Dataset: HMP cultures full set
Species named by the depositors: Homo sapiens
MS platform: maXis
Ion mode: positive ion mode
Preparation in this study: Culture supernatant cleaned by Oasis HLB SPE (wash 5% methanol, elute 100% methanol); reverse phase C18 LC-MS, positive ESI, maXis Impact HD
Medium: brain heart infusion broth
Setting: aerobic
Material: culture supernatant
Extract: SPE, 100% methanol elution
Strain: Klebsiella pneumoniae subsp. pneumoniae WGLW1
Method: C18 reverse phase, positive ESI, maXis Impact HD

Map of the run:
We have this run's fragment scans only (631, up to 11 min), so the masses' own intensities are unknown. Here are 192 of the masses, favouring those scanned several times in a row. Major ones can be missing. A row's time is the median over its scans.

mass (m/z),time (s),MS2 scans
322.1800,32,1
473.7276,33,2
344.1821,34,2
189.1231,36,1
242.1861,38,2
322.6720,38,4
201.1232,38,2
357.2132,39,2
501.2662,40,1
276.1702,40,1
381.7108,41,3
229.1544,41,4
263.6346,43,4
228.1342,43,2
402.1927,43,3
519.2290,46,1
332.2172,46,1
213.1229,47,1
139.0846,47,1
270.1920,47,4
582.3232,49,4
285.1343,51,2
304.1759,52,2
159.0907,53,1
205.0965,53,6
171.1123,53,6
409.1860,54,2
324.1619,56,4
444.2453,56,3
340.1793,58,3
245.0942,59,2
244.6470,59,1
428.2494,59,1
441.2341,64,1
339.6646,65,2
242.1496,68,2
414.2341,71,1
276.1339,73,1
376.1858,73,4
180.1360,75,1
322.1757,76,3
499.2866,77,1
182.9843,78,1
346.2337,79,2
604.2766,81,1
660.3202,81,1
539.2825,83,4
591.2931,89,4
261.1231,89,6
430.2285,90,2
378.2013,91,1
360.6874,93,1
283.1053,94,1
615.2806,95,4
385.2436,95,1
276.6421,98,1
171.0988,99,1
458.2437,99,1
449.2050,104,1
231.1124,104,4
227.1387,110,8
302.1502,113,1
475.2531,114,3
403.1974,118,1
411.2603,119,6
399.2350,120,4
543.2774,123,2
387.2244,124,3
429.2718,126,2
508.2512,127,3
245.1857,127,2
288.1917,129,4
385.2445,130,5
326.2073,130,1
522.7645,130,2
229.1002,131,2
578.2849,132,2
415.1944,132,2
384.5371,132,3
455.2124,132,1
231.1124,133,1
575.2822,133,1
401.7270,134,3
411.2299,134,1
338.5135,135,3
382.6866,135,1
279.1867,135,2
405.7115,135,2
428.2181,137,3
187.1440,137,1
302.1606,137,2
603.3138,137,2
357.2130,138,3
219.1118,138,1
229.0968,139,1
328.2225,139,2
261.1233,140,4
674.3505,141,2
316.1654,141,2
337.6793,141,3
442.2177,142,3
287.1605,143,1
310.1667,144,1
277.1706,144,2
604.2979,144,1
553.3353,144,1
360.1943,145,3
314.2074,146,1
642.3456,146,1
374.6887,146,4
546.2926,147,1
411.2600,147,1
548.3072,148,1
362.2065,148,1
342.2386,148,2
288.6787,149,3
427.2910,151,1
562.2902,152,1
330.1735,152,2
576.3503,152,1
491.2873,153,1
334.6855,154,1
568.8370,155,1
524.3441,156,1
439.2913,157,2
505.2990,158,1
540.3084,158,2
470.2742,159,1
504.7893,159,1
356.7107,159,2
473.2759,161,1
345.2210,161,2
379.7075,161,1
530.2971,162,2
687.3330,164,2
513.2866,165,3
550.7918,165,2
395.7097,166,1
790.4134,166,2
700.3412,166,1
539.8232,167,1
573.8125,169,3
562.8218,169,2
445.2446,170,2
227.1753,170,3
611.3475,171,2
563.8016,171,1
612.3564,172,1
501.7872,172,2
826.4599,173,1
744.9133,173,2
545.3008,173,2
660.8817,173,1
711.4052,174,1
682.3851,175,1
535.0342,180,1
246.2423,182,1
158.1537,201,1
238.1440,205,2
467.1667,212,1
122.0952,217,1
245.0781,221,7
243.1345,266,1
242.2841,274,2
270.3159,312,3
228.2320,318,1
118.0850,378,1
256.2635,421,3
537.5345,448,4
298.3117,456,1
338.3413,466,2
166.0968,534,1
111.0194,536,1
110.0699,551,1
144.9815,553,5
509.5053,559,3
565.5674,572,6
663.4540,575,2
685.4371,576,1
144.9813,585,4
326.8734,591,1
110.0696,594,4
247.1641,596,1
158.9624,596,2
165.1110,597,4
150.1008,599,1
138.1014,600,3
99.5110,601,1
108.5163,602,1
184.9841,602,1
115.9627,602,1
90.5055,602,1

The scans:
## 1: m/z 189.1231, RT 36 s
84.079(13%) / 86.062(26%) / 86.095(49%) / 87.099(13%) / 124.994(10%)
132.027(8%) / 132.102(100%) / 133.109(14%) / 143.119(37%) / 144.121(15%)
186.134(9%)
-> [M+H]+ of C8H16N2O3; a weak lead is Gly-Leu, CC(C)CC(NC(=O)CN)C(=O)O or something close to it. This scan alone may not settle the call. Confidence 0.54.
Fragment ions: 86.095 C5H12N+ loss of C3H5NO3; 132.102 C6H14NO2+ loss of C2H3NO

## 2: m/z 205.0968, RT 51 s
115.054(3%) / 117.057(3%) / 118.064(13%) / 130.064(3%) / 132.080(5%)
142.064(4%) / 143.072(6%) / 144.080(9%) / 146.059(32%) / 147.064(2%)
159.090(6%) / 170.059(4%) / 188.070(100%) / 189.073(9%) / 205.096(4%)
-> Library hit: Tryptophan; C11H12N2O2; [M+H]+; NC(Cc1c[nH]c2ccccc12)C(=O)O. The isomer O=C(O)CNCc1c[nH]c2ccccc12 fits about as well.
Fragment ions: 115.054 C9H7+ loss of C2H6N2O2; 118.064 C8H8N+ loss of C3H5NO2; 130.064 C9H8N+ loss of C2H5NO2; 132.080 C9H10N+ loss of C2H3NO2; 142.064 C10H8N+ loss of CH5NO2; 144.080 C10H10N+ loss of CH3NO2; 146.059 C9H8NO+ loss of C2H5NO; 159.090 C10H11N2+ loss of CH2O2; 170.059 C11H8NO+ loss of H2O + NH3; 188.070 C11H10NO2+ loss of NH3; 205.096 precursor

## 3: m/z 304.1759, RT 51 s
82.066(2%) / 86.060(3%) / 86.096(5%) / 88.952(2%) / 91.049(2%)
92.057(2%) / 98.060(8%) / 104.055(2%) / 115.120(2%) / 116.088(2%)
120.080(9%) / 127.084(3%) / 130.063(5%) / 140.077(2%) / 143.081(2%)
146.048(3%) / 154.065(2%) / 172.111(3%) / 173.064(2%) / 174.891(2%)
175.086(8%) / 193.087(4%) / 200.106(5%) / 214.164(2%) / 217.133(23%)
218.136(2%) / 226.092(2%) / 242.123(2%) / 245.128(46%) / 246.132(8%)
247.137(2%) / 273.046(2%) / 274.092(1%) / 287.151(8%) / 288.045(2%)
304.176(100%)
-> [M+H]+ of C15H21N5O2; probably N=C(N)NCCCC1NC(=O)C(Cc2ccccc2)NC1=O or a near isomer. Confidence 0.76. Class: Carboxylic acids and derivatives.
Fragment ions: 86.060 C4H8NO+; 86.096 C5H12N+; 98.060 C5H8NO+; 120.080 C8H10N+ loss of C7H12N4O2; 172.111 C12H14N+ loss of C3H8N4O2; 175.086 C10H11N2O+ loss of C5H11N3O; 200.106 C13H14NO+ loss of C2H8N4O; 217.133 C13H17N2O+ loss of C2H5N3O; 245.128 C14H17N2O2+ loss of CH5N3; 287.151 C15H19N4O2+ loss of NH3; 304.176 precursor

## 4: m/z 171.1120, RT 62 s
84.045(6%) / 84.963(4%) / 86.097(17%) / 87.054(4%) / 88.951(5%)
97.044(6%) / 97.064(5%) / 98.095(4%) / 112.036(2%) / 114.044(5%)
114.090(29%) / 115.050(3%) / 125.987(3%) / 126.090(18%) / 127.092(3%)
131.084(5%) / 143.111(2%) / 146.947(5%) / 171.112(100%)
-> Likely formula C8H14N2O2 ([M+H]+, ion C8H15N2O2+). Confidence 0.92.
Fragment ions: 84.045 C4H6NO+ loss of C4H9NO; 86.097 C5H12N+ loss of C3H3NO2; 87.054 C3H7N2O+ loss of C5H8O; 97.064 C6H9O+ loss of C2H6N2O; 98.095 C6H12N+ loss of C2H3NO2; 114.090 C6H12NO+ loss of C2H3NO; 115.050 C4H7N2O2+ loss of C4H8; 126.090 C7H12NO+ loss of CH3NO; 171.112 precursor
Candidates for C8H14N2O2 [M+H]+, with the chance of each: 3-(2-methylpropyl)piperazine-2,5-dione, CC(C)CC1NC(=O)CNC1=O, p=0.35; CCC(C)C1NC(=O)CNC1=O, p=0.15; none of these, p=0.50

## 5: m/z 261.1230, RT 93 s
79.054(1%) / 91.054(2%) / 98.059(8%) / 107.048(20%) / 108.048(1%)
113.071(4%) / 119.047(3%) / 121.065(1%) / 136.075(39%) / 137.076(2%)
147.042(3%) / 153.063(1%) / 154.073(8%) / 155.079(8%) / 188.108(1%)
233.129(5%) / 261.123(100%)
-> C14H16N2O3, seen as [M+H]+. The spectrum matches cyclo(tyrosyl-prolyl), c1cc(O)ccc1CC1N=C(O)C2CCCN2C1=O (MSI level 2).
Fragment ions: 79.054 C6H7+ loss of C8H10N2O3; 91.054 C7H7+ benzyl/tropylium; 98.059 C5H8NO+ loss of C9H9NO2; 107.048 C7H7O+ hydroxybenzyl; 113.071 C5H9N2O+ loss of C9H8O2; 136.075 C8H10NO+ tyrosine immonium; 154.073 C7H10N2O2+•; 233.129 C13H17N2O2+ loss of CO; 261.123 precursor

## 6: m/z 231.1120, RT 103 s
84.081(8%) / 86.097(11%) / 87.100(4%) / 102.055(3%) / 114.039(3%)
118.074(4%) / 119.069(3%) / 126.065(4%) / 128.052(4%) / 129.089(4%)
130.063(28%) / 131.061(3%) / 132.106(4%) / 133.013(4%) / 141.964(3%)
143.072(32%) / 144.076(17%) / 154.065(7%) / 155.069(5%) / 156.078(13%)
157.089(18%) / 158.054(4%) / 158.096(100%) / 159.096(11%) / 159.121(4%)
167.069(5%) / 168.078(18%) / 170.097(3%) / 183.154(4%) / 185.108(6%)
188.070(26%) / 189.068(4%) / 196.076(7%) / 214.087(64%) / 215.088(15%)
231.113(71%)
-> C13H14N2O2, [M+H]+: Tetrahydroharman-3-carboxylic acid or an isomer (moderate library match). c12[nH]c3ccccc3c1CC(C(=O)O)NC2C.
Fragment ions: 102.055 C4H8NO2+ loss of C9H7N; 143.072 C10H9N+•; 154.065 C11H8N+ loss of C2H7NO2; 157.089 C11H11N+•; 158.096 C11H12N+ loss of C2H3NO2; 188.070 C11H10NO2+ loss of C2H5N; 196.076 C13H10NO+ loss of H2O + NH3; 214.087 C13H12NO2+ loss of NH3; 231.113 precursor

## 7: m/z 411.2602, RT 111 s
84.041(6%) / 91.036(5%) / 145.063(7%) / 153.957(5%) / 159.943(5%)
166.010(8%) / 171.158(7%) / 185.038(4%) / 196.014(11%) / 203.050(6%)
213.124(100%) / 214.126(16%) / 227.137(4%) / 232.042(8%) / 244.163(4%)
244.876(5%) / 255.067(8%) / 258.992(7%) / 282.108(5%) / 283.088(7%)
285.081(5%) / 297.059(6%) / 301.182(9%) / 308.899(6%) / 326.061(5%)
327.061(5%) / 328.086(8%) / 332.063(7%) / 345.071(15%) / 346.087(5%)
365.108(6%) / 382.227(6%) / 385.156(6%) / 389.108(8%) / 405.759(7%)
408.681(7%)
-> Likely formula C20H34N4O5 ([M+H]+, ion C20H35N4O5+). This scan alone may not settle the call. Confidence 0.76.
Fragment ions: 213.124 C10H17N2O3+ loss of C10H18N2O2; 227.137 C11H19N2O3+ loss of C9H16N2O2; 282.108 C12H16N3O5+ loss of C8H19N
Candidates for C20H34N4O5 [M+H]+, with the chance of each: CC(C)C(N)C(=O)NC(C(=O)N1CCCC1C(=O)N1CCCC1C(=O)O)C(C)C, p=0.15; CCC1NC(=O)C(C(C)C)NC(=O)C2CC(O)CN2C(=O)C(CC(C)C)NC1=O (in silico), p=0.03; none of these, p=0.82

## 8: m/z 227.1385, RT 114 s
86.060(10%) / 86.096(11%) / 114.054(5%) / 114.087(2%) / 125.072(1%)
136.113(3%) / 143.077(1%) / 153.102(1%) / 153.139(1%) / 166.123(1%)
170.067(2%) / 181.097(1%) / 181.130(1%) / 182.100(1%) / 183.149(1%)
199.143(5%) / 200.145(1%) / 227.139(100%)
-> [M+H]+, C11H18N2O3, CC(C)CC1NC(=O)C2CC(O)CN2C1=O, cyclo(L-Leu-L-4-Hyp) [level 2] Isomers are not excluded.
Fragment ions: 86.060 C4H8NO+ loss of C7H11NO2; 86.096 C5H12N+ loss of C6H7NO3; 114.054 C5H8NO2+ loss of C6H11NO; 136.113 C9H14N+ loss of C2H5NO3; 153.139 C9H17N2+ loss of C2H2O3; 199.143 C10H19N2O2+ loss of CO; 227.139 precursor

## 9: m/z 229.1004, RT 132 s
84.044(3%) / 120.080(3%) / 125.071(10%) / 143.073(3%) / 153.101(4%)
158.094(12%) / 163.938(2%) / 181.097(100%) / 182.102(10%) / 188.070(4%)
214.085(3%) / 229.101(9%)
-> [M+H]+ of C10H16N2O2S; a weak lead is cyclo(methionylpropyl), CSCCC1NC(=O)C2CCCN2C1=O or something close to it. Confidence 0.62.
Fragment ions: 125.071 C6H9N2O+ loss of C4H8OS; 181.097 C9H13N2O2+ loss of CH4S; 229.101 precursor

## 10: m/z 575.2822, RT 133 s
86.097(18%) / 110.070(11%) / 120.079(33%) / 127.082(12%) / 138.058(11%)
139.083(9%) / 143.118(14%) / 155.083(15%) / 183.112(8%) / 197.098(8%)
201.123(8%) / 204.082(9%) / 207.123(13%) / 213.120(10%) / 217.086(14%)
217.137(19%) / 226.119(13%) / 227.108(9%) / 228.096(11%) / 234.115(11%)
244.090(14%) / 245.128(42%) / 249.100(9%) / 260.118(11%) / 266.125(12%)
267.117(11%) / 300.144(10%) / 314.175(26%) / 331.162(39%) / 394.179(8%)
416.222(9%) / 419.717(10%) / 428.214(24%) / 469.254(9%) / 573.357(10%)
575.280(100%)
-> [M+H]+ of C27H38N6O8; a weak lead is NC(=O)CCC(NC(=O)C1CCCN1C(=O)C1CCCN1C(=O)C(N)Cc1ccccc1)C(=O)NC(CO)C(=O)O or something close to it. This scan alone may not settle the call. Confidence 0.69.
Fragment ions: 86.097 C5H12N+; 110.070 C5H8N3+; 143.118 C7H15N2O+; 183.112 C9H15N2O2+; 201.123 C9H17N2O3+; 204.082 C15H10N+; 213.120 C5H17N4O5+; 217.086 C13H13O3+; 226.119 C10H16N3O3+; 234.115 C16H14N2+•; 245.128 C14H17N2O2+; 266.125 C11H16N5O3+; 314.175 C19H24NO3+; 575.280 precursor

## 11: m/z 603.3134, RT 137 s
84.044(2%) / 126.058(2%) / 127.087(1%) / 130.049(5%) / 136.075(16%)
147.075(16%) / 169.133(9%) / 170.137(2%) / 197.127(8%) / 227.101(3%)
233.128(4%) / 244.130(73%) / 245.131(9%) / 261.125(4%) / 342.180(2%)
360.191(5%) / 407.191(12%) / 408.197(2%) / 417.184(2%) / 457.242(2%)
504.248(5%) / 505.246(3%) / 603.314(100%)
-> [M+H]+ of C29H42N6O8; probably CC(C)C(N)C(=O)N1CCCC1C(=O)NC(Cc1ccc(O)cc1)C(=O)N1CCCC1C(=O)NC(CCC(N)=O)C(=O)O or a near isomer. Confidence 0.77. Class: Polypeptides.
Fragment ions: 130.049 C5H8NO3+; 136.075 C8H10NO+; 169.133 C9H17N2O+; 197.127 C10H17N2O2+; 227.101 C10H15N2O4+; 233.128 C13H17N2O2+; 360.191 C19H26N3O4+; 407.191 C19H27N4O6+ loss of C10H16N2O2; 603.314 precursor

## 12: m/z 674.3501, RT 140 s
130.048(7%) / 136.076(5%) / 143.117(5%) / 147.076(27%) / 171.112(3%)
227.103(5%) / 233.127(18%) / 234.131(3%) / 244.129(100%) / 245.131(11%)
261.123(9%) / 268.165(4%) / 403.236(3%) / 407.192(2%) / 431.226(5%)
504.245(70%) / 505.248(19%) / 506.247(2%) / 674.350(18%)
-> [M+H]+ of C32H47N7O9; a weak lead is CC(N)C(=O)NC(C(=O)N1CCCC1C(=O)NC(Cc1ccc(O)cc1)C(=O)N1CCCC1C(=O)NC(CCC(N)=O)C(=O)O)C(C)C or something close to it. Confidence 0.51.
Fragment ions: 136.076 C8H10NO+; 143.117 C7H15N2O+; 147.076 C5H11N2O3+; 233.127 C13H17N2O2+; 261.123 C14H17N2O3+

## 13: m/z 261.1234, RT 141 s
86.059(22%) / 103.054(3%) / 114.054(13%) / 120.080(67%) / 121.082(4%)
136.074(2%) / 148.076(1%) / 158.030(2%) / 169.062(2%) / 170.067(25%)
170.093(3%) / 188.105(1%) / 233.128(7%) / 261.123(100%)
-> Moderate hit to cyclo(Phe-4-Hyp), O=C1NC(Cc2ccccc2)C(=O)N2CC(O)CC12; C14H16N2O3 as [M+H]+. The formula is firmer than the structure.
Fragment ions: 103.054 C8H7+ loss of C6H10N2O3; 114.054 C5H8NO2+ loss of C9H9NO; 120.080 C8H10N+ loss of C6H7NO3; 170.067 C7H10N2O3+•; 233.128 C13H17N2O2+ loss of CO; 261.123 precursor

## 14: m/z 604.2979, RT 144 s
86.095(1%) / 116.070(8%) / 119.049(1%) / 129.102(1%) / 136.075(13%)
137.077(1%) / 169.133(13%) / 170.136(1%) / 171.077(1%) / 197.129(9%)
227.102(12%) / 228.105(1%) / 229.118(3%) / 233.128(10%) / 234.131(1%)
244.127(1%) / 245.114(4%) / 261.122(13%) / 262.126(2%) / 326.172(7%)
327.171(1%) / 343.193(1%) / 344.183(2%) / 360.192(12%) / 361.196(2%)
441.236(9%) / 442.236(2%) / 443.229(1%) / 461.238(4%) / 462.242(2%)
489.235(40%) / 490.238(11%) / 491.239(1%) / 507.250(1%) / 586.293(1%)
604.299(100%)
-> [M+H]+ of C29H41N5O9; probably beta-casochemotide-1, CC(C)C(NC(=O)C1CCCN1C(=O)C(N)Cc1ccc(O)cc1)C(=O)NC(CCC(=O)O)C(=O)N1CCCC1C(=O)O or a near isomer. Confidence 0.77.
Fragment ions: 116.070 C5H10NO2+; 136.075 C8H10NO+; 169.133 C9H17N2O+; 197.129 C10H17N2O2+; 227.102 C10H15N2O4+; 229.118 C10H17N2O4+; 233.128 C13H17N2O2+; 245.114 C10H17N2O5+; 261.122 C14H17N2O3+; 461.238 C23H33N4O6+ loss of C6H9NO3; 489.235 C24H33N4O7+ loss of C5H9NO2; 604.299 precursor

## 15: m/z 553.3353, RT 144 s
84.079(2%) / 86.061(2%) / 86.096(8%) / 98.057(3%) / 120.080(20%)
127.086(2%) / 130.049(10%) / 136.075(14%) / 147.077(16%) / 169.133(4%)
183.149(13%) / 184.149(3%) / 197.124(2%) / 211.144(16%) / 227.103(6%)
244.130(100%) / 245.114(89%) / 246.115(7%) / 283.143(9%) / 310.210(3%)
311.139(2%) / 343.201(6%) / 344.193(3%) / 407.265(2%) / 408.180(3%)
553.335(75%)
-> [M+H]+ of C26H44N6O7; a weak lead is CC(C)CC(N)C(=O)N1CCCC1C(=O)NC(C(=O)N1CCCC1C(=O)NC(CCC(N)=O)C(=O)O)C(C)C or something close to it. Confidence 0.58.
Fragment ions: 86.096 C5H12N+; 120.080 C8H10N+; 130.049 C5H8NO3+; 136.075 C8H10NO+; 147.077 C5H11N2O3+; 183.149 C10H19N2O+; 211.144 C11H19N2O2+; 244.130 C10H18N3O4+; 283.143 C17H19N2O2+; 343.201 C20H27N2O3+; 553.335 precursor

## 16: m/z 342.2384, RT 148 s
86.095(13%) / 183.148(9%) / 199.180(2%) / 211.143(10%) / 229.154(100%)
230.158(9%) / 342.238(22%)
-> Level 2: diprotin A | C17H31N3O4 | [M+H]+ | CCC(C)C(N)C(=O)N1CCCC1C(=O)NC(C(=O)O)C(C)CC Stereochemistry is not determined.
Fragment ions: 86.095 C5H12N+; 183.148 C10H19N2O+ loss of C7H13NO3; 211.143 C11H19N2O2+ loss of C6H13NO2; 229.154 C11H21N2O3+ loss of C6H11NO; 342.238 precursor

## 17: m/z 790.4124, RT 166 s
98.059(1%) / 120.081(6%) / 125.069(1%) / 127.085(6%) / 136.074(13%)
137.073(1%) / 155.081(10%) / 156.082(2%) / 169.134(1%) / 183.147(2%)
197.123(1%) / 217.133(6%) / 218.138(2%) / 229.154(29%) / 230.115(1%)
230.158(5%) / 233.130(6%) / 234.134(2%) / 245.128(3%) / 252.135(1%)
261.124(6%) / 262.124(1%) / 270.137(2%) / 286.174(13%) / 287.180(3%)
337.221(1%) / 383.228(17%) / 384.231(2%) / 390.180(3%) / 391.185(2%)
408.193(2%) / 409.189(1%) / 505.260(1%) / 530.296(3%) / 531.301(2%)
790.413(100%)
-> [M+H]+ of C41H55N7O9; probably CCC(C)C(NC(=O)C1CCCN1C(=O)CNC(=O)C1CCCN1C(=O)C(Cc1ccccc1)NC(=O)C1CCCN1C(=O)C(N)Cc1ccc(O)cc1)C(=O)O or a near isomer. Confidence 0.74.
Fragment ions: 120.081 C8H10N+; 136.074 C8H10NO+; 155.081 C7H11N2O2+; 169.134 C9H17N2O+; 217.133 C13H17N2O+; 229.154 C11H21N2O3+; 233.130 C13H17N2O2+; 245.128 C14H17N2O2+; 261.124 C14H17N2O3+; 286.174 C13H24N3O4+; 390.180 C23H24N3O3+; 790.413 precursor

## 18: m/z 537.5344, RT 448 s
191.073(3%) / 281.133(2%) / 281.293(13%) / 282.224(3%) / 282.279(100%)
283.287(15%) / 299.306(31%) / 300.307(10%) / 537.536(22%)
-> [M+H]+ of C34H68N2O2; a weak lead is N-[2-(hexadecanoylamino)ethyl]hexadecanamide, CCCCCCCCCCCCCCCC(=O)NCCNC(=O)CCCCCCCCCCCCCCC or something close to it. Confidence 0.67.
Fragment ions: 281.293 C18H37N2+; 282.279 C18H36NO+; 299.306 C18H39N2O+; 537.536 precursor

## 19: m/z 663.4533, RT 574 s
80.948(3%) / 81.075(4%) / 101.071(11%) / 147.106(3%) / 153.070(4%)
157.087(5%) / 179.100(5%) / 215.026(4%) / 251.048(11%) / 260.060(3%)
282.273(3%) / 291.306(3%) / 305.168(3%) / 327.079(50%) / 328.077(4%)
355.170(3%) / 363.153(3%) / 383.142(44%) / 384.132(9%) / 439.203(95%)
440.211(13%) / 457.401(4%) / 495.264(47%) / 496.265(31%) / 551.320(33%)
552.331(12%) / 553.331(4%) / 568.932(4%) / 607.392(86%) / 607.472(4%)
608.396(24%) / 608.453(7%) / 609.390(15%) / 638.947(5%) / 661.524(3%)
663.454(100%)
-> [M+H]+ of C42H63O4P. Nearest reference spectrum Tris(2,4-di-tert-butylphenyl)phosphate, CC(C)(C)c1ccc(OP(=O)(Oc2ccc(C(C)(C)C)cc2C(C)(C)C)Oc2ccc(C(C)(C)C)cc2C(C)(C)C)c(C(C)(C)C)c1; the fit is partial, so an isomer is as likely.
Fragment ions: 383.142 C22H24O4P+; 439.203 C26H32O4P+; 440.211 C26H33O4P+•; 495.264 C30H40O4P+ loss of C12H24; 552.331 C34H49O4P+•; 607.392 C38H56O4P+ loss of C4H8; 663.454 precursor

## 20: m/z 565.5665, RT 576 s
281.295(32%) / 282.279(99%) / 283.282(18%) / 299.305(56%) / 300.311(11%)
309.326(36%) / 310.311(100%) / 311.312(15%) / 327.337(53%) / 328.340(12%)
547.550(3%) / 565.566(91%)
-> [M+H]+ of C36H72N2O2; probably N-[2-(hexadecanoylamino)ethyl]octadecanamide, CCCCCCCCCCCCCCCCCC(=O)NCCNC(=O)CCCCCCCCCCCCCCC or a near isomer. Confidence 0.73.
Fragment ions: 281.295 C18H37N2+; 282.279 C18H36NO+; 299.305 C18H39N2O+; 309.326 C20H41N2+; 310.311 C20H40NO+; 327.337 C20H43N2O+; 565.566 precursor

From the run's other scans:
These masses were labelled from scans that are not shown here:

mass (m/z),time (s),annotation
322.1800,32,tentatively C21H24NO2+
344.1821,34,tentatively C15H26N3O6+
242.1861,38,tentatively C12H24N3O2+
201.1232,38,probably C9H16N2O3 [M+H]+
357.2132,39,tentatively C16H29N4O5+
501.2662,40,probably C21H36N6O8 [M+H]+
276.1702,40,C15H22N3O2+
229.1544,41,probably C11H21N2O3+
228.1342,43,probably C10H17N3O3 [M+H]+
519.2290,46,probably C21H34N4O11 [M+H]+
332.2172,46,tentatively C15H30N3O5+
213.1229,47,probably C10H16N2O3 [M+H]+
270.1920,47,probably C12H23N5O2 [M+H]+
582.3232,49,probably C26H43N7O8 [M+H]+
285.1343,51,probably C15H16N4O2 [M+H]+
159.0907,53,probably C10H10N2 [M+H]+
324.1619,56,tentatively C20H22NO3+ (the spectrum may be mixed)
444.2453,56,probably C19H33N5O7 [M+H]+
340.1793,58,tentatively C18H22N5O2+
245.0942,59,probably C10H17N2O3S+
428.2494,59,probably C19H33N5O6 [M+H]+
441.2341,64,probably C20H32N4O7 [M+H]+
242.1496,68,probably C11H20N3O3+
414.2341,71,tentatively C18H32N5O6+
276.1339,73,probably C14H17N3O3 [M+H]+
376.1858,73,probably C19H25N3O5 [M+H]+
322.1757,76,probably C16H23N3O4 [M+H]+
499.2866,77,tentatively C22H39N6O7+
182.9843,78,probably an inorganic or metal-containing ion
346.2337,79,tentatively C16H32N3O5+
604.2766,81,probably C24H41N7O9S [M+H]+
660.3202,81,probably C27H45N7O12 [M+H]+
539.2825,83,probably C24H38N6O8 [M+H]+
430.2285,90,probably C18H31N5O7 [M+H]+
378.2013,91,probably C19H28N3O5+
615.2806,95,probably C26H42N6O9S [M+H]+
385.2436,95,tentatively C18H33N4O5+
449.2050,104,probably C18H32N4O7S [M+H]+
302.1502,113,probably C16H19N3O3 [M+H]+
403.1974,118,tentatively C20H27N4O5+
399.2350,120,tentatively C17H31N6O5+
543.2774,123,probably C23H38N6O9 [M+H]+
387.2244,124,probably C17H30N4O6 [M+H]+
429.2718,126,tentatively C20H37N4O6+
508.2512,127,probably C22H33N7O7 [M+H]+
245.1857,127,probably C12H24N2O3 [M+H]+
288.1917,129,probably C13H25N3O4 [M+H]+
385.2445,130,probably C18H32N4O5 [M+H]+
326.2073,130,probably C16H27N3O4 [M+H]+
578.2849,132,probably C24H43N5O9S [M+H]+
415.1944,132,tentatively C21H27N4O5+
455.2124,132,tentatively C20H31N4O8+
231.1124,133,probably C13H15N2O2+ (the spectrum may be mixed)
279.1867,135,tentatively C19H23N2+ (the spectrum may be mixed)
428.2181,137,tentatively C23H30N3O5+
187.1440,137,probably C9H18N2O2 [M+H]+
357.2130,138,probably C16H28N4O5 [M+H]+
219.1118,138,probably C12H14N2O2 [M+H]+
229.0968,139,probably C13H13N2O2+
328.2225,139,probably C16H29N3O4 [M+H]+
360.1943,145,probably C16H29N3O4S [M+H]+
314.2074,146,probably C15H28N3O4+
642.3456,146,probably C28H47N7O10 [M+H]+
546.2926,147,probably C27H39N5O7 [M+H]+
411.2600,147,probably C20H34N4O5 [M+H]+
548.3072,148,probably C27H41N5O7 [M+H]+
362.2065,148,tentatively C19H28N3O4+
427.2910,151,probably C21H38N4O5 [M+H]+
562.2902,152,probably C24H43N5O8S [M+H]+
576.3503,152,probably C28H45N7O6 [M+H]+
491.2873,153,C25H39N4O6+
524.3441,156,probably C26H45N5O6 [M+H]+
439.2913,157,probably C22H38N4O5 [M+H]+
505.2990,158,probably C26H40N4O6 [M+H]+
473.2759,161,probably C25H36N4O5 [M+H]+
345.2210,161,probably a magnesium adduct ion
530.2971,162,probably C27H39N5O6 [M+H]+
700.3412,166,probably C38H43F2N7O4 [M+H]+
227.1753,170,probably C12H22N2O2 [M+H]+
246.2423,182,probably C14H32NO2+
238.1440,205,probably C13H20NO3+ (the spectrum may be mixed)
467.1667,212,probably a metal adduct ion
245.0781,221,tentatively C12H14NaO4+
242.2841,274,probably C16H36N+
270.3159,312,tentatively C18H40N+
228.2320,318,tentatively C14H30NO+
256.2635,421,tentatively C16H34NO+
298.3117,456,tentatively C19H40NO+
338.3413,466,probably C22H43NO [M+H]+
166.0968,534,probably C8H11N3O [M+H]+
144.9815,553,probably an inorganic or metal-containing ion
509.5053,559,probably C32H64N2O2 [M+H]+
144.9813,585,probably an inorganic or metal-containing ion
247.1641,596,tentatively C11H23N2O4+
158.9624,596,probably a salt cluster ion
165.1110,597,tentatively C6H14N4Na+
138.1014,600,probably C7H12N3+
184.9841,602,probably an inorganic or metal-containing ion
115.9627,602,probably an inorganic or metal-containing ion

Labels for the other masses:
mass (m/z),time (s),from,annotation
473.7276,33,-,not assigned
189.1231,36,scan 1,"tentatively Gly-Leu or an isomer, C8H16N2O3 [M+H]+"
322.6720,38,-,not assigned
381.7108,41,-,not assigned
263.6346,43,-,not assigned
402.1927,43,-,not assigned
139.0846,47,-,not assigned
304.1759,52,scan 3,"likely N=C(N)NCCCC1NC(=O)C(Cc2ccccc2)NC1=O or an isomer, C15H21N5O2 [M+H]+"
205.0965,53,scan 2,"putatively Tryptophan or an isomer, C11H12N2O2 [M+H]+"
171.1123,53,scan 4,probably C8H14N2O2 [M+H]+
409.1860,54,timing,probably [2M+H]+ of the molecule that gives 205.0965 (putatively Tryptophan or an isomer)
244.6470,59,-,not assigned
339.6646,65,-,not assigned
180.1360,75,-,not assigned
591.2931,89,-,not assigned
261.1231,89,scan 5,"putatively cyclo(tyrosyl-prolyl), C14H16N2O3 [M+H]+"
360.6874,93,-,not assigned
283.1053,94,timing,probably [M+Na]+ of the molecule that gives 261.1231 (putatively cyclo(tyrosyl-prolyl))
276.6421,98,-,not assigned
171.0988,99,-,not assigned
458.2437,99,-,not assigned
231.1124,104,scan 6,"tentatively Tetrahydroharman-3-carboxylic acid or an isomer, C13H14N2O2 [M+H]+"
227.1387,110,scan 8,"putatively cyclo(L-Leu-L-4-Hyp) or an isomer, C11H18N2O3 [M+H]+"
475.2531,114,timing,probably [2M+Na]+ of the molecule that gives 227.1387 (putatively cyclo(L-Leu-L-4-Hyp) or an isomer)
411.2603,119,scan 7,probably C20H34N4O5 [M+H]+
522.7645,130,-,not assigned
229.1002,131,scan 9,"tentatively cyclo(methionylpropyl) or an isomer, C10H16N2O2S [M+H]+"
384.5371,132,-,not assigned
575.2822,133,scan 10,"tentatively NC(=O)CCC(NC(=O)C1CCCN1C(=O)C1CCCN1C(=O)C(N)Cc1ccccc1)C(=O)NC(CO)C(=O)O or an isomer, C27H38N6O8 [M+H]+"
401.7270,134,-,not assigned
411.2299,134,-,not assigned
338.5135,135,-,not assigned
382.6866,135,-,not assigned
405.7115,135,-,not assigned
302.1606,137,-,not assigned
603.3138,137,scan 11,"likely CC(C)C(N)C(=O)N1CCCC1C(=O)NC(Cc1ccc(O)cc1)C(=O)N1CCCC1C(=O)NC(CCC(N)=O)C(=O)O or an isomer, C29H42N6O8 [M+H]+"
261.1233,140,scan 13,"tentatively cyclo(Phe-4-Hyp) or an isomer, C14H16N2O3 [M+H]+"
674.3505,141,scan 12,"tentatively CC(N)C(=O)NC(C(=O)N1CCCC1C(=O)NC(Cc1ccc(O)cc1)C(=O)N1CCCC1C(=O)NC(CCC(N)=O)C(=O)O)C(C)C or an isomer, C32H47N7O9 [M+H]+"
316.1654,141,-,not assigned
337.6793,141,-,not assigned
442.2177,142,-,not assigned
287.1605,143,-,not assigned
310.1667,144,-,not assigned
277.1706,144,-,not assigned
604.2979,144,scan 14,"likely beta-casochemotide-1 or an isomer, C29H41N5O9 [M+H]+"
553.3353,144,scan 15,"tentatively CC(C)CC(N)C(=O)N1CCCC1C(=O)NC(C(=O)N1CCCC1C(=O)NC(CCC(N)=O)C(=O)O)C(C)C or an isomer, C26H44N6O7 [M+H]+"
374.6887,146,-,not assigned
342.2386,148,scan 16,"putatively diprotin A or an isomer, C17H31N3O4 [M+H]+"
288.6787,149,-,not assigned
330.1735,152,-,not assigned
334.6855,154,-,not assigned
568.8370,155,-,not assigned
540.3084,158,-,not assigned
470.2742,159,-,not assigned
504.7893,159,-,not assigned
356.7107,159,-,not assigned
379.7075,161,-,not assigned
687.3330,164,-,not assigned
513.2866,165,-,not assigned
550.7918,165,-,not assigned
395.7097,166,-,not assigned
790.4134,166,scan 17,"likely CCC(C)C(NC(=O)C1CCCN1C(=O)CNC(=O)C1CCCN1C(=O)C(Cc1ccccc1)NC(=O)C1CCCN1C(=O)C(N)Cc1ccc(O)cc1)C(=O)O or an isomer, C41H55N7O9 [M+H]+"
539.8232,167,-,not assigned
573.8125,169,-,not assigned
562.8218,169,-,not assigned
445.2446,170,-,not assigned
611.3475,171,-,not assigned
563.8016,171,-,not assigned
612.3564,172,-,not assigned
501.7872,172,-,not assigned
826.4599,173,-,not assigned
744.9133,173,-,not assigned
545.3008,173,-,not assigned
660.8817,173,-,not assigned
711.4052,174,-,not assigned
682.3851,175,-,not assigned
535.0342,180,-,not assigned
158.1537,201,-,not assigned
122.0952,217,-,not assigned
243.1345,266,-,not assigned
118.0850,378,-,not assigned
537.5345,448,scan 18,"tentatively N-[2-(hexadecanoylamino)ethyl]hexadecanamide or an isomer, C34H68N2O2 [M+H]+, usually a lab contaminant"
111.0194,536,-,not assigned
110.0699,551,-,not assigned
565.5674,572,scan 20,"likely N-[2-(hexadecanoylamino)ethyl]octadecanamide or an isomer, C36H72N2O2 [M+H]+, usually a lab contaminant"
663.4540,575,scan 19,"tentatively Tris(2,4-di-tert-butylphenyl)phosphate or an isomer, C42H63O4P [M+H]+, usually a lab contaminant"
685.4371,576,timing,"probably [M+Na]+ of the molecule that gives 663.4540 (tentatively Tris(2,4-di-tert-butylphenyl)phosphate or an isomer), usually a lab contaminant"
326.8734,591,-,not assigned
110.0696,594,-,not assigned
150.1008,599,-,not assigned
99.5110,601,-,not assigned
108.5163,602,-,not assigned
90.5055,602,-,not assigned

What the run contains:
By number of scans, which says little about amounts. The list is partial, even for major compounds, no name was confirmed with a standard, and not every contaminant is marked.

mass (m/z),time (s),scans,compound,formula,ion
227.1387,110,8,putatively cyclo(L-Leu-L-4-Hyp) or an isomer,C11H18N2O3,[M+H]+
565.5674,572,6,"likely N-[2-(hexadecanoylamino)ethyl]octadecanamide or an isomer, usually a lab contaminant",C36H72N2O2,[M+H]+
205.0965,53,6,putatively Tryptophan or an isomer,C11H12N2O2,[M+H]+
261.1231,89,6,putatively cyclo(tyrosyl-prolyl),C14H16N2O3,[M+H]+
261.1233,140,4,tentatively cyclo(Phe-4-Hyp) or an isomer,C14H16N2O3,[M+H]+
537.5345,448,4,"tentatively N-[2-(hexadecanoylamino)ethyl]hexadecanamide or an isomer, usually a lab contaminant",C34H68N2O2,[M+H]+
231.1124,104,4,tentatively Tetrahydroharman-3-carboxylic acid or an isomer,C13H14N2O2,[M+H]+
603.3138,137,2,likely CC(C)C(N)C(=O)N1CCCC1C(=O)NC(Cc1ccc(O)cc1)C(=O)N1CCCC1C(=O)NC(CCC(N)=O)C(=O)O or an isomer,C29H42N6O8,[M+H]+
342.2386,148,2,putatively diprotin A or an isomer,C17H31N3O4,[M+H]+
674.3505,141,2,tentatively CC(N)C(=O)NC(C(=O)N1CCCC1C(=O)NC(Cc1ccc(O)cc1)C(=O)N1CCCC1C(=O)NC(CCC(N)=O)C(=O)O)C(C)C or an isomer,C32H47N7O9,[M+H]+
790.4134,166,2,likely CCC(C)C(NC(=O)C1CCCN1C(=O)CNC(=O)C1CCCN1C(=O)C(Cc1ccccc1)NC(=O)C1CCCN1C(=O)C(N)Cc1ccc(O)cc1)C(=O)O or an isomer,C41H55N7O9,[M+H]+
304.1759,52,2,likely N=C(N)NCCCC1NC(=O)C(Cc2ccccc2)NC1=O or an isomer,C15H21N5O2,[M+H]+
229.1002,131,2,tentatively cyclo(methionylpropyl) or an isomer,C10H16N2O2S,[M+H]+
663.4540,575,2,"tentatively Tris(2,4-di-tert-butylphenyl)phosphate or an isomer, usually a lab contaminant",C42H63O4P,[M+H]+
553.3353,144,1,tentatively CC(C)CC(N)C(=O)N1CCCC1C(=O)NC(C(=O)N1CCCC1C(=O)NC(CCC(N)=O)C(=O)O)C(C)C or an isomer,C26H44N6O7,[M+H]+
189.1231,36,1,tentatively Gly-Leu or an isomer,C8H16N2O3,[M+H]+
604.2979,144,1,likely beta-casochemotide-1 or an isomer,C29H41N5O9,[M+H]+
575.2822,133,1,tentatively NC(=O)CCC(NC(=O)C1CCCN1C(=O)C1CCCN1C(=O)C(N)Cc1ccccc1)C(=O)NC(CO)C(=O)O or an isomer,C27H38N6O8,[M+H]+